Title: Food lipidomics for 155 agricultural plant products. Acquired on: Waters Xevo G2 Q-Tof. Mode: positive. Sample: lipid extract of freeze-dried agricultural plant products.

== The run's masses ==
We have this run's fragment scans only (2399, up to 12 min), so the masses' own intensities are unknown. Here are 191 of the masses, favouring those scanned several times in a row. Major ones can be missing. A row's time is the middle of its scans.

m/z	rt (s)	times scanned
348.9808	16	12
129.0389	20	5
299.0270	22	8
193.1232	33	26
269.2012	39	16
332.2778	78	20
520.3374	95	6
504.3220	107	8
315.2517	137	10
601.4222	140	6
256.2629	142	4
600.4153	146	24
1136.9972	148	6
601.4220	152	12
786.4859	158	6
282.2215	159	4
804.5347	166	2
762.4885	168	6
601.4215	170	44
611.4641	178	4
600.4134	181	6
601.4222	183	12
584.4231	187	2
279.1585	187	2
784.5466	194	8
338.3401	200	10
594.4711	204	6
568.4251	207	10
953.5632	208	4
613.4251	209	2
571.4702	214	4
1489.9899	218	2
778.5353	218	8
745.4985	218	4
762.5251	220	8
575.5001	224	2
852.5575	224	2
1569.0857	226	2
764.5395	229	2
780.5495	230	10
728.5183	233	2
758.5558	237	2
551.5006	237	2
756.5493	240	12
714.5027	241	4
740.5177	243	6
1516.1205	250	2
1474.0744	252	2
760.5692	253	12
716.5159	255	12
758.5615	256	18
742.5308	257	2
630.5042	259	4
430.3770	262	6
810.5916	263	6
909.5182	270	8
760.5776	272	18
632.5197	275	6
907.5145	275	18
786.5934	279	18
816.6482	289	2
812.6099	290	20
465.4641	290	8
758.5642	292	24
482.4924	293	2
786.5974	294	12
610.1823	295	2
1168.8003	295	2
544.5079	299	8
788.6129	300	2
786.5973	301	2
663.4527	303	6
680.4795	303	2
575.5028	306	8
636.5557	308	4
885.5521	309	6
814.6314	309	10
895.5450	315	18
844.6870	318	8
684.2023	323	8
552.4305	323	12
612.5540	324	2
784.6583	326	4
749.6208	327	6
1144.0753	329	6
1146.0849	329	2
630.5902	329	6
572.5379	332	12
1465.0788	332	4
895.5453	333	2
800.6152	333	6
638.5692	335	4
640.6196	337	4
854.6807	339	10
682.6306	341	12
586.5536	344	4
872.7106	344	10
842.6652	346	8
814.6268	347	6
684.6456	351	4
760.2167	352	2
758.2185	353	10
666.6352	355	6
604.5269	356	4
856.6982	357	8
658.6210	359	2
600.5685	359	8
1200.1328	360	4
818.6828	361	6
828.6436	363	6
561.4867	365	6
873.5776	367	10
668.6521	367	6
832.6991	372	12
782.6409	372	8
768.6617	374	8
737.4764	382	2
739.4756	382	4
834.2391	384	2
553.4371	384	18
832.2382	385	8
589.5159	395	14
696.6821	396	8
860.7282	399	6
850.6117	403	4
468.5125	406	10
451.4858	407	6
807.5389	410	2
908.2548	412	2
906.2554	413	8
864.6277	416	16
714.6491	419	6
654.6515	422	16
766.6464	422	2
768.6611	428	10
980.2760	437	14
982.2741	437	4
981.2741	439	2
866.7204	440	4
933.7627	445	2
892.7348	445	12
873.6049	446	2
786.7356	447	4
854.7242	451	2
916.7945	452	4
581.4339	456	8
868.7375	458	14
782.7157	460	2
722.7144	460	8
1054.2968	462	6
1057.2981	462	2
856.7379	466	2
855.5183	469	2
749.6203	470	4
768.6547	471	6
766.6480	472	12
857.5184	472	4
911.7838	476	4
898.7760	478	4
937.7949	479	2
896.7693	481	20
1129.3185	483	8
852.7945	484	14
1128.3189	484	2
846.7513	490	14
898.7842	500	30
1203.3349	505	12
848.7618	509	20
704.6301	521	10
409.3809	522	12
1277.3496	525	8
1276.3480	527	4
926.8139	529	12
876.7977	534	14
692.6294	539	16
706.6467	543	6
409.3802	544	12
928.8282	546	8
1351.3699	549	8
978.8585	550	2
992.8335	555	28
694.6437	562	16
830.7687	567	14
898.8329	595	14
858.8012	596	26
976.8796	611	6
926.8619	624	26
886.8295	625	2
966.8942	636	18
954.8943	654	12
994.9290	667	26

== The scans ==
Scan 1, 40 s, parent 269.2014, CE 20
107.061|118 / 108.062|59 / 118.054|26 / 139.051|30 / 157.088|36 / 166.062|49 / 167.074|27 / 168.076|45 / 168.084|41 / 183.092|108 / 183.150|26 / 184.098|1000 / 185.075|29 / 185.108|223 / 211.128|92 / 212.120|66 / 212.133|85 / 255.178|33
[M+H]+ of C18H24N2: 6PPD, CC(C)CC(C)Nc1ccc(Nc2ccccc2)cc1. Class: Organonitrogen compounds.
Possible structures for C18H24N2 [M+H]+ (probability):
0.93 6PPD, CC(C)CC(C)Nc1ccc(Nc2ccccc2)cc1
0.07 none of these
Annotated peaks:
107.061 = C6H7N2+
183.092 = C12H11N2+ (loss of C6H14)
185.108 = C12H13N2+ (loss of C6H12)

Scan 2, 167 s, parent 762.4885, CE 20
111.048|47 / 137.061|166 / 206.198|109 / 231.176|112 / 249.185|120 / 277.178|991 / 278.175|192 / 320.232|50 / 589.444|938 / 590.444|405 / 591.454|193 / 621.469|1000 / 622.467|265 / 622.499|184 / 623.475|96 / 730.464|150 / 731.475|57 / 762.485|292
A weak lead: PE 34:3;O3, C39H72NO11P, [M+H]+.
Annotated peaks:
137.061 = C8H9O2+
231.176 = C16H23O+
249.185 = C16H25O2+
277.178 = C17H25O3+
278.175 = C16H24NO3+
320.232 = C16H35NO3P+
590.444 = C35H60NO6+
591.454 = C36H64O4P+
621.469 = C37H65O7+
730.464 = C38H69NO10P+ (loss of CH4O)
762.485 = C39H73NO11P+ (precursor)

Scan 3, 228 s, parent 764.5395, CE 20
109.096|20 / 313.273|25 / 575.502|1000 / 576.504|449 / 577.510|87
PG 34:2, C40H75O10P, [M+NH4]+; phosphatidylglycerol (or its isomer BMP) by its class-specific fragments.

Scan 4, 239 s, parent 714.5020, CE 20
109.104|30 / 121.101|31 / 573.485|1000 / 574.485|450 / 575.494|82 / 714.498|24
Lipid: PE 34:3 (C39H72NO8P, [M+H]+). Sum composition; the individual chains are not resolved.
Annotated peaks:
573.485 = C37H65O4+
574.485 = C36H64NO4+

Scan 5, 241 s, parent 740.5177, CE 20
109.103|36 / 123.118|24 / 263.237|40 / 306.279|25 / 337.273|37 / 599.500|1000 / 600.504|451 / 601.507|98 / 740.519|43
Lipid: PE 36:4 (C41H74NO8P, [M+H]+). Only the total of carbons and double bonds is known.
Annotated peaks:
263.237 = C18H31O+
599.500 = C39H67O4+
740.519 = C41H75NO8P+ (precursor)

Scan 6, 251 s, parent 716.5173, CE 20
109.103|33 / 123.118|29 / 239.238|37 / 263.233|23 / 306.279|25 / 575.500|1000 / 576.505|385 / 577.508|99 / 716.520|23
PE 34:2, C39H74NO8P, [M+H]+; phosphatidylethanolamine by its class-specific fragments. Sum composition; the individual chains are not resolved.
Annotated peaks:
575.500 = C37H67O4+
716.520 = C39H75NO8P+ (precursor)

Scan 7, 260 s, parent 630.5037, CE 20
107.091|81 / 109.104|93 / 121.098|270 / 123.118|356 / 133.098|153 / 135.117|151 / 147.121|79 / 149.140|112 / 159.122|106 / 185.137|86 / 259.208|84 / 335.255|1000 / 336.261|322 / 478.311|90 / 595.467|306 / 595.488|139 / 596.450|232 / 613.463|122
Level 3: DG 18:3_18:3 | C39H64O5 | [M+NH4]+.
Annotated peaks:
123.118 = C9H15+
135.117 = C10H15+
259.208 = C18H27O+
335.255 = C21H35O3+
595.467 = C39H63O4+ (loss of H2O + NH3)

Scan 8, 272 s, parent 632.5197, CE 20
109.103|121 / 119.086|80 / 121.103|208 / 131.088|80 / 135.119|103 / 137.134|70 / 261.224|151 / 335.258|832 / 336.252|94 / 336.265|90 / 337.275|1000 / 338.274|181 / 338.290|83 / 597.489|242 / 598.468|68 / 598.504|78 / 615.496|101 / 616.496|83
Fragments are those of a diacylglycerol. Mass fits DG 18:2_18:3, C39H66O5, as [M+NH4]+. Chain lengths come from the fragments; sn-positions and double-bond positions are open.
Annotated peaks:
109.103 = C8H13+
119.086 = C9H11+
135.119 = C10H15+
137.134 = C10H17+
261.224 = C18H29O+
335.258 = C21H35O3+
336.252 = C20H34NO3+
337.275 = C21H37O3+
597.489 = C39H65O4+ (loss of H2O + NH3)
615.496 = C39H67O5+ (loss of NH3)
616.496 = C38H66NO5+ (loss of CH4)

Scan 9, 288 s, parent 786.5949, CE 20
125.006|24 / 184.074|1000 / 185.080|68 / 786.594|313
Fragments are those of a phosphatidylcholine. Mass fits PC 36:2, C44H84NO8P, as [M+H]+. Only the total of carbons and double bonds is known.

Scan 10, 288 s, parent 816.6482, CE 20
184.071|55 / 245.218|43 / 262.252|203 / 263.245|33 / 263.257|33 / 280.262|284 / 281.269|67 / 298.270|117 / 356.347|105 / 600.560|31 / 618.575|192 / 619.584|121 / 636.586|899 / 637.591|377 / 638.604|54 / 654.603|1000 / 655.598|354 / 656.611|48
A weak lead: HexCer 40:1;O4, C46H89NO10, [M+H]+.
Annotated peaks:
262.252 = C18H32N+
280.262 = C18H34NO+
619.584 = C44H75O+
638.604 = C40H80NO4+
654.603 = C40H80NO5+
655.598 = C44H79O3+

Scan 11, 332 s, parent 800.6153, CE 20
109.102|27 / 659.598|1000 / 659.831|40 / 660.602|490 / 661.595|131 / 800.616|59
Lipid: PE 40:2 (C45H86NO8P, [M+H]+). Sum composition; the individual chains are not resolved.
Annotated peaks:
659.598 = C43H79O4+
800.616 = C45H87NO8P+ (precursor)

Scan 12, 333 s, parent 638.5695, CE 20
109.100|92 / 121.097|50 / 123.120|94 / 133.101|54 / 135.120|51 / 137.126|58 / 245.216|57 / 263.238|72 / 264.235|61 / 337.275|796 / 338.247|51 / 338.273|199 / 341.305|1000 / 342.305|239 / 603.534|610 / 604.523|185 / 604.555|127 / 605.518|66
Fragments are those of a diacylglycerol. Mass fits DG 18:0_18:2, C39H72O5, as [M+NH4]+. Double-bond positions are not determined.
Annotated peaks:
109.100 = C8H13+
133.101 = C10H13+
263.238 = C18H31O+
264.235 = C17H30NO+
337.275 = C21H37O3+
341.305 = C21H41O3+
603.534 = C39H71O4+ (loss of H2O + NH3)
604.523 = C38H70NO4+

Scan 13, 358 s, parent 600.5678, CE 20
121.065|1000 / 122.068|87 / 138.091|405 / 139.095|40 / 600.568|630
Tentatively N-[2-(4-hydroxyphenyl)ethyl]dotriacontanamide, CCCCCCCCCCCCCCCCCCCCCCCCCCCCCCCC(=O)NCCc1ccc(O)cc1 or a related isomer (C40H73NO2, [M+H]+). Class: Phenols.
Annotated peaks:
121.065 = C8H9O+
138.091 = C8H12NO+
600.568 = C40H74NO2+ (precursor)

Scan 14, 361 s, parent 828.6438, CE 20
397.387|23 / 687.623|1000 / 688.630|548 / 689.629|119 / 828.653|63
Fragments are those of a phosphatidylethanolamine. Mass fits PE 42:2, C47H90NO8P, as [M+H]+.

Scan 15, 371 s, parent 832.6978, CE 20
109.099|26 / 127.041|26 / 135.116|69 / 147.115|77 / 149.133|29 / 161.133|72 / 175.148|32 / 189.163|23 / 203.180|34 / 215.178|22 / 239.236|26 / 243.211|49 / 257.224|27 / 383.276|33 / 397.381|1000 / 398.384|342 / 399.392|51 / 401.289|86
[M+NH4]+, C51H90O7, CCCCCCCCCCCCCCCC(=O)OCC1OC(OC2CCC3(C)C(=CCC4C3CCC3(C)C(C(C)CCC(CC)C(C)C)CCC43)C2)C(O)C(O)C1O, Sitoindoside I [level 2] Branching and double-bond position are not determined by this spectrum.
Annotated peaks:
109.099 = C8H13+
127.041 = C6H7O3+
135.116 = C10H15+
147.115 = C11H15+
149.133 = C11H17+
161.133 = C12H17+
175.148 = C13H19+
189.163 = C14H21+
203.180 = C15H23+
215.178 = C16H23+
239.236 = C16H31O+
243.211 = C18H27+
257.224 = C19H29+
397.381 = C29H49+
401.289 = C22H41O6+

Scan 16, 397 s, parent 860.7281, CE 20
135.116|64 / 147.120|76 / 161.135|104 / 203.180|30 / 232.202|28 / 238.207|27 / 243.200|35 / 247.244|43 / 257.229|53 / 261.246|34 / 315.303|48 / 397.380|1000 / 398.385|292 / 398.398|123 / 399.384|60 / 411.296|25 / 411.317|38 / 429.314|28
C53H94O7, [M+NH4]+: CCCCCCCCCCCCCCCCCC(=O)OCC1OC(OC2CCC3(C)C(=CCC4C3CCC3(C)C(C(C)CCC(CC)C(C)C)CCC43)C2)C(O)C(O)C1O or an isomer (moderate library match). The spectrum does not place double bonds or branches. Class: Lipids and lipid-like molecules > Steroids and steroid derivatives.
Annotated peaks:
135.116 = C10H15+
203.180 = C15H23+
247.244 = C18H31+
397.380 = C29H49+
399.384 = C25H51O3+
429.314 = C31H41O+

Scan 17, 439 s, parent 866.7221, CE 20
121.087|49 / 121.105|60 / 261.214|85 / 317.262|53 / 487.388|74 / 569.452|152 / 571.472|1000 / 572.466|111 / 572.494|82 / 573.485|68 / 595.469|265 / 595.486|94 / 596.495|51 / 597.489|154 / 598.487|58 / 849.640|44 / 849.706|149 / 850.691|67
triacylglycerol; TG 52:7; C55H92O6; [M+NH4]+. Sum composition; the individual chains are not resolved.
Annotated peaks:
569.452 = C37H61O4+
571.472 = C37H63O4+
572.466 = C36H62NO4+
573.485 = C37H65O4+
595.469 = C39H63O4+
595.486 = C36H67O6+
596.495 = C35H66NO6+
597.489 = C39H65O4+
598.487 = C38H64NO4+
849.706 = C55H93O6+ (loss of NH3)
850.691 = C54H92NO6+ (loss of CH4)

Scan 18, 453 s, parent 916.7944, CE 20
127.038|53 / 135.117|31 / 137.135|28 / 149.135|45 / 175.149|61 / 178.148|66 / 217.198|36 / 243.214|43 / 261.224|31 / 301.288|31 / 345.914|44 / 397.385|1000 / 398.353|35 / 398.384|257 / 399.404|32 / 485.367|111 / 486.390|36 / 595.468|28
[M+NH4]+ of C57H102O7; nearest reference CCCCCCCCCCCCCCCCCCCCCC(=O)OCC1OC(OC2CCC3(C)C(=CCC4C3CCC3(C)C(C(C)CCC(CC)C(C)C)CCC43)C2)C(O)C(O)C1O, or a close isomer. Chain isomers are possible.
Annotated peaks:
127.038 = C6H7O3+
135.117 = C10H15+
175.149 = C13H19+
243.214 = C18H27+
397.385 = C29H49+
486.390 = C31H52NO3+

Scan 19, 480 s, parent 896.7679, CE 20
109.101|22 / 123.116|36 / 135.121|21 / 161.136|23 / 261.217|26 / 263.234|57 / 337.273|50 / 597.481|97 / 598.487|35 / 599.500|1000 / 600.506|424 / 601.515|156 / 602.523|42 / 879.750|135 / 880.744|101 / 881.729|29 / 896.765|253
[M+NH4]+ of TG 54:6, C57H98O6 (rule-based lipid annotation). Only the total of carbons and double bonds is known.
Annotated peaks:
263.234 = C18H31O+
337.273 = C21H37O3+
597.481 = C39H65O4+
599.500 = C39H67O4+
601.515 = C39H69O4+
879.750 = C57H99O6+ (loss of NH3)
880.744 = C56H98NO6+ (loss of CH4)
896.765 = C57H102NO6+ (precursor)

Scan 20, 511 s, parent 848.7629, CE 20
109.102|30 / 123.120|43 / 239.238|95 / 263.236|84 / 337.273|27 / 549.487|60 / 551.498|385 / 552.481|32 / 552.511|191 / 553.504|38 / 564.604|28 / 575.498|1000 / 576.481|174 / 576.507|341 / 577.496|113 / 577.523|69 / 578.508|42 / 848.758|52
Level 3: TG 50:2 | C53H98O6 | [M+NH4]+.
Annotated peaks:
239.238 = C16H31O+
263.236 = C18H31O+
549.487 = C35H65O4+
551.498 = C35H67O4+
575.498 = C37H67O4+
577.523 = C37H69O4+
578.508 = C36H68NO4+

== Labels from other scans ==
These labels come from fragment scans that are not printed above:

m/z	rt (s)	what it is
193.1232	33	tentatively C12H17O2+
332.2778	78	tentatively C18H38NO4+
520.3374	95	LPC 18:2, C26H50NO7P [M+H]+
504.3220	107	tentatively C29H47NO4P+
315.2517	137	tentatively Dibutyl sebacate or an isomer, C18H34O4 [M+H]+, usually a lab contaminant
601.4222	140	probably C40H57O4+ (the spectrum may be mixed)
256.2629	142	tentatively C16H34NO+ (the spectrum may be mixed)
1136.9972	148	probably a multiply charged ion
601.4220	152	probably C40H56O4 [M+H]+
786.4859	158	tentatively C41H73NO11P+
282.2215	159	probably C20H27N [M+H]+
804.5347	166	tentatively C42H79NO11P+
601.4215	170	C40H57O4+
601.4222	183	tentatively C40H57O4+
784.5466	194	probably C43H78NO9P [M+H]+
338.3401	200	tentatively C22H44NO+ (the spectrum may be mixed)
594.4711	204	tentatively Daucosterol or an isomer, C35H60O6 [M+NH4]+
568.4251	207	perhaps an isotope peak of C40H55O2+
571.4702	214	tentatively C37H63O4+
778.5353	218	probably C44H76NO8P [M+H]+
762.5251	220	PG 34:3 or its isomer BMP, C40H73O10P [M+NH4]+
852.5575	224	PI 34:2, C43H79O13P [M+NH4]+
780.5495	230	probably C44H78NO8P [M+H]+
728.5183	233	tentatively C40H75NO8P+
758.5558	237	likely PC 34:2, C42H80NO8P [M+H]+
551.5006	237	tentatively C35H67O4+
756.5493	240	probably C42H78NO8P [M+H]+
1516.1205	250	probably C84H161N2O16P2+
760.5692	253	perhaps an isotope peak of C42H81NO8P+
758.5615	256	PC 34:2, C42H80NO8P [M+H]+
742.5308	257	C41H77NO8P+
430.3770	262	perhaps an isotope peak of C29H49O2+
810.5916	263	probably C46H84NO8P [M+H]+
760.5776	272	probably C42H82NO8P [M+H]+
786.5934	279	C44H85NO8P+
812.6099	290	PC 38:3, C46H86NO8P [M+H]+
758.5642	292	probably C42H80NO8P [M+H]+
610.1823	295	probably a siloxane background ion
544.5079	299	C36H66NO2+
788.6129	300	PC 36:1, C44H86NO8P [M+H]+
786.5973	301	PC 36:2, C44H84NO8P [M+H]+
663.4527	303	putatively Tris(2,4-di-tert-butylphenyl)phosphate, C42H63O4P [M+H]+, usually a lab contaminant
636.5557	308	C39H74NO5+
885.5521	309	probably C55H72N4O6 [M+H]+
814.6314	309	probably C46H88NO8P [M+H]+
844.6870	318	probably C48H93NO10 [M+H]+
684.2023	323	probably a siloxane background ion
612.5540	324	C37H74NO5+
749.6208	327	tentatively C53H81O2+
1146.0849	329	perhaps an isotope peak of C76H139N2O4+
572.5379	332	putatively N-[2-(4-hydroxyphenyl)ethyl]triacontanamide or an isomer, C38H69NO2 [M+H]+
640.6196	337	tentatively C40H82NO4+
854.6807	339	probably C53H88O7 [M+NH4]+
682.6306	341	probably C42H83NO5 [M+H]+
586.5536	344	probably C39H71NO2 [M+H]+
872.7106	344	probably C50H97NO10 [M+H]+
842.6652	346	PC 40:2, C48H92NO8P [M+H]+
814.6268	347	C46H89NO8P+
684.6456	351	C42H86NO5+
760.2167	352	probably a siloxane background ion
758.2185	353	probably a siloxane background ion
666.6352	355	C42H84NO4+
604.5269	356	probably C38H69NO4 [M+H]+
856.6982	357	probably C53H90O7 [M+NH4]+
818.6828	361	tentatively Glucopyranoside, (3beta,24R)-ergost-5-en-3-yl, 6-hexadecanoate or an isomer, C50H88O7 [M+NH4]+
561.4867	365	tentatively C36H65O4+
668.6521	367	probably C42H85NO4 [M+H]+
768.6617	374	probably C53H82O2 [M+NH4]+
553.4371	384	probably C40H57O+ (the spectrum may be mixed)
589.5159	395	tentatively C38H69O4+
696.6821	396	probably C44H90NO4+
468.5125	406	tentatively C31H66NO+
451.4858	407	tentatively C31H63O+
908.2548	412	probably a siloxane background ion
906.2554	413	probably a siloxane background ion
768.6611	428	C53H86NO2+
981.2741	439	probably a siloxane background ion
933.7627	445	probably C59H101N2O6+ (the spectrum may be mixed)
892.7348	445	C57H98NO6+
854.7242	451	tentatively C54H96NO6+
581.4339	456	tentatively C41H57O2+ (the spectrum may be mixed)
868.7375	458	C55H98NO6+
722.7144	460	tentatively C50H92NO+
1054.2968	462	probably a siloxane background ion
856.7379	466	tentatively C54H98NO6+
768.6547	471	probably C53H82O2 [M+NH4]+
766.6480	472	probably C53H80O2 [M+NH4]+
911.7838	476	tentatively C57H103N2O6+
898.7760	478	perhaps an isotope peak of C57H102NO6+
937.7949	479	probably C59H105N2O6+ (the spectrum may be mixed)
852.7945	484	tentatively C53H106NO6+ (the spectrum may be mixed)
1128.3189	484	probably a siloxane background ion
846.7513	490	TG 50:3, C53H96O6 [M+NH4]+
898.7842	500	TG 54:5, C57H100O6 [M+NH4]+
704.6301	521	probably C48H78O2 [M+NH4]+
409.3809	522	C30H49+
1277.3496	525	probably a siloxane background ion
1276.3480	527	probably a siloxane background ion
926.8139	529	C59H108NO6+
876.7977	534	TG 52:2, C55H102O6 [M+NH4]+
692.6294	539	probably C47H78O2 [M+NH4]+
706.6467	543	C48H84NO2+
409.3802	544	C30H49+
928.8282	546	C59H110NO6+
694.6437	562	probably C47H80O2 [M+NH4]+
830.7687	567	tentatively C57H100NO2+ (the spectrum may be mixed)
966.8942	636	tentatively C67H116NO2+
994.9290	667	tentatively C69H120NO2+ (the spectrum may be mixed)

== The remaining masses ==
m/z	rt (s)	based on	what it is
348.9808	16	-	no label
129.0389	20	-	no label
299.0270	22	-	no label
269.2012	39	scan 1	6PPD, C18H24N2 [M+H]+, usually a lab contaminant
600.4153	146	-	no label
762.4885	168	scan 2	tentatively PE 34:3;O3, C39H72NO11P [M+H]+
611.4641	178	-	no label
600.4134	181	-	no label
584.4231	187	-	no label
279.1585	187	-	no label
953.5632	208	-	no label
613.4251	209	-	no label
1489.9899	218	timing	probably [2M+H]+ of the molecule that gives 762.5251 (PG 34:3 or its isomer BMP)
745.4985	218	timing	probably [M+H]+ of the molecule that gives 762.5251 (PG 34:3 or its isomer BMP)
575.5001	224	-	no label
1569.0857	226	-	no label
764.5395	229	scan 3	PG 34:2 or its isomer BMP, C40H75O10P [M+NH4]+
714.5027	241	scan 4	PE 34:3, C39H72NO8P [M+H]+
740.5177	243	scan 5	PE 36:4, C41H74NO8P [M+H]+
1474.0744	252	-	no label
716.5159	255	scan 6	PE 34:2, C39H74NO8P [M+H]+
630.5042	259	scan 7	DG 18:3_18:3, C39H64O5 [M+NH4]+
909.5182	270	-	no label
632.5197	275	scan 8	DG 18:2_18:3, C39H66O5 [M+NH4]+
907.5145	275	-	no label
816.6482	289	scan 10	tentatively HexCer 40:1;O4, C46H89NO10 [M+H]+
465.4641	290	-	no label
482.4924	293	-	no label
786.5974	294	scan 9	PC 36:2, C44H84NO8P [M+H]+
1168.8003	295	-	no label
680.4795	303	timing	probably [M+NH4]+ of the molecule that gives 663.4527 (putatively Tris(2,4-di-tert-butylphenyl)phosphate), usually a lab contaminant
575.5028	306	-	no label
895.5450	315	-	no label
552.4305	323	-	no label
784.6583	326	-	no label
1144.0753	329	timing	probably [2M+H]+ of the molecule that gives 572.5379 (putatively N-[2-(4-hydroxyphenyl)ethyl]triacontanamide or an isomer)
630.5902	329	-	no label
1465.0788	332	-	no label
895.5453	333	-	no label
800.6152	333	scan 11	PE 40:2, C45H86NO8P [M+H]+
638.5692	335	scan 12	DG 18:0_18:2, C39H72O5 [M+NH4]+
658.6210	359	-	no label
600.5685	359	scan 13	tentatively N-[2-(4-hydroxyphenyl)ethyl]dotriacontanamide or an isomer, C40H73NO2 [M+H]+
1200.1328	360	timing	probably [2M+H]+ of the molecule that gives 600.5685 (C40H73NO2)
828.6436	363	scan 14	PE 42:2, C47H90NO8P [M+H]+
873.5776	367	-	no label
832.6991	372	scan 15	putatively Sitoindoside I or an isomer, C51H90O7 [M+NH4]+
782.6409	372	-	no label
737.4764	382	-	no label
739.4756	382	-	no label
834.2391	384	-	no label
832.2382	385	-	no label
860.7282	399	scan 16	tentatively CCCCCCCCCCCCCCCCCC(=O)OCC1OC(OC2CCC3(C)C(=CCC4C3CCC3(C)C(C(C)CCC(CC)C(C)C)CCC43)C2)C(O)C(O)C1O or an isomer, C53H94O7 [M+NH4]+
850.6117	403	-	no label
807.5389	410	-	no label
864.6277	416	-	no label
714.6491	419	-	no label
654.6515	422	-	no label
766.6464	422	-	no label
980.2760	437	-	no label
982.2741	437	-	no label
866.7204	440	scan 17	TG 52:7, C55H92O6 [M+NH4]+
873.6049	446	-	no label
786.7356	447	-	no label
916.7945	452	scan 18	tentatively CCCCCCCCCCCCCCCCCCCCCC(=O)OCC1OC(OC2CCC3(C)C(=CCC4C3CCC3(C)C(C(C)CCC(CC)C(C)C)CCC43)C2)C(O)C(O)C1O or an isomer, C57H102O7 [M+NH4]+
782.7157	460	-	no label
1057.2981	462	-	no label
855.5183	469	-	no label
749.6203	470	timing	probably [M+H]+ of the molecule that gives 766.6480 (C53H80O2)
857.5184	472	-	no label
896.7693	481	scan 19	TG 54:6, C57H98O6 [M+NH4]+
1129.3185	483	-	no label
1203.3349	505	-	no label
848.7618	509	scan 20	TG 50:2, C53H98O6 [M+NH4]+
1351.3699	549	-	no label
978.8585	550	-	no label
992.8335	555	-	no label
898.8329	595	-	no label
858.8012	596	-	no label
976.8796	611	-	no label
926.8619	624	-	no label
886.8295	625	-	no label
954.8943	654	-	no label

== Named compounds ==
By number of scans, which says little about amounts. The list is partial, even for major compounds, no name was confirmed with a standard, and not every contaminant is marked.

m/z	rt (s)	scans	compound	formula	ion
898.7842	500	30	TG 54:5	C57H100O6	[M+NH4]+
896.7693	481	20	TG 54:6	C57H98O6	[M+NH4]+
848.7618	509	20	TG 50:2	C53H98O6	[M+NH4]+
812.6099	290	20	PC 38:3	C46H86NO8P	[M+H]+
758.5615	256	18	PC 34:2	C42H80NO8P	[M+H]+
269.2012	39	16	6PPD, usually a lab contaminant	C18H24N2	[M+H]+
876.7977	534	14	TG 52:2	C55H102O6	[M+NH4]+
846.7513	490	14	TG 50:3	C53H96O6	[M+NH4]+
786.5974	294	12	PC 36:2	C44H84NO8P	[M+H]+
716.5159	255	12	PE 34:2	C39H74NO8P	[M+H]+
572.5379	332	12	putatively N-[2-(4-hydroxyphenyl)ethyl]triacontanamide or an isomer	C38H69NO2	[M+H]+
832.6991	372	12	putatively Sitoindoside I or an isomer	C51H90O7	[M+NH4]+
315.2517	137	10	tentatively Dibutyl sebacate or an isomer, usually a lab contaminant	C18H34O4	[M+H]+
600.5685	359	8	tentatively N-[2-(4-hydroxyphenyl)ethyl]dotriacontanamide or an isomer	C40H73NO2	[M+H]+
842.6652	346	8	PC 40:2	C48H92NO8P	[M+H]+
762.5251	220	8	PG 34:3 or its isomer BMP	C40H73O10P	[M+NH4]+
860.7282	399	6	tentatively CCCCCCCCCCCCCCCCCC(=O)OCC1OC(OC2CCC3(C)C(=CCC4C3CCC3(C)C(C(C)CCC(CC)C(C)C)CCC43)C2)C(O)C(O)C1O or an isomer	C53H94O7	[M+NH4]+
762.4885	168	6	tentatively PE 34:3;O3	C39H72NO11P	[M+H]+
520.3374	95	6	LPC 18:2	C26H50NO7P	[M+H]+
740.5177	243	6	PE 36:4	C41H74NO8P	[M+H]+
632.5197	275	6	DG 18:2_18:3	C39H66O5	[M+NH4]+
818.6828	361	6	tentatively Glucopyranoside, (3beta,24R)-ergost-5-en-3-yl, 6-hexadecanoate or an isomer	C50H88O7	[M+NH4]+
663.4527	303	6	putatively Tris(2,4-di-tert-butylphenyl)phosphate, usually a lab contaminant	C42H63O4P	[M+H]+
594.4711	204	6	tentatively Daucosterol or an isomer	C35H60O6	[M+NH4]+
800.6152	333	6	PE 40:2	C45H86NO8P	[M+H]+
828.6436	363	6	PE 42:2	C47H90NO8P	[M+H]+
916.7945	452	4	tentatively CCCCCCCCCCCCCCCCCCCCCC(=O)OCC1OC(OC2CCC3(C)C(=CCC4C3CCC3(C)C(C(C)CCC(CC)C(C)C)CCC43)C2)C(O)C(O)C1O or an isomer	C57H102O7	[M+NH4]+
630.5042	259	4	DG 18:3_18:3	C39H64O5	[M+NH4]+
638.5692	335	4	DG 18:0_18:2	C39H72O5	[M+NH4]+
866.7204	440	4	TG 52:7	C55H92O6	[M+NH4]+
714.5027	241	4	PE 34:3	C39H72NO8P	[M+H]+
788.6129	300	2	PC 36:1	C44H86NO8P	[M+H]+
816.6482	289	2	tentatively HexCer 40:1;O4	C46H89NO10	[M+H]+
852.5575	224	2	PI 34:2	C43H79O13P	[M+NH4]+
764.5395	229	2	PG 34:2 or its isomer BMP	C40H75O10P	[M+NH4]+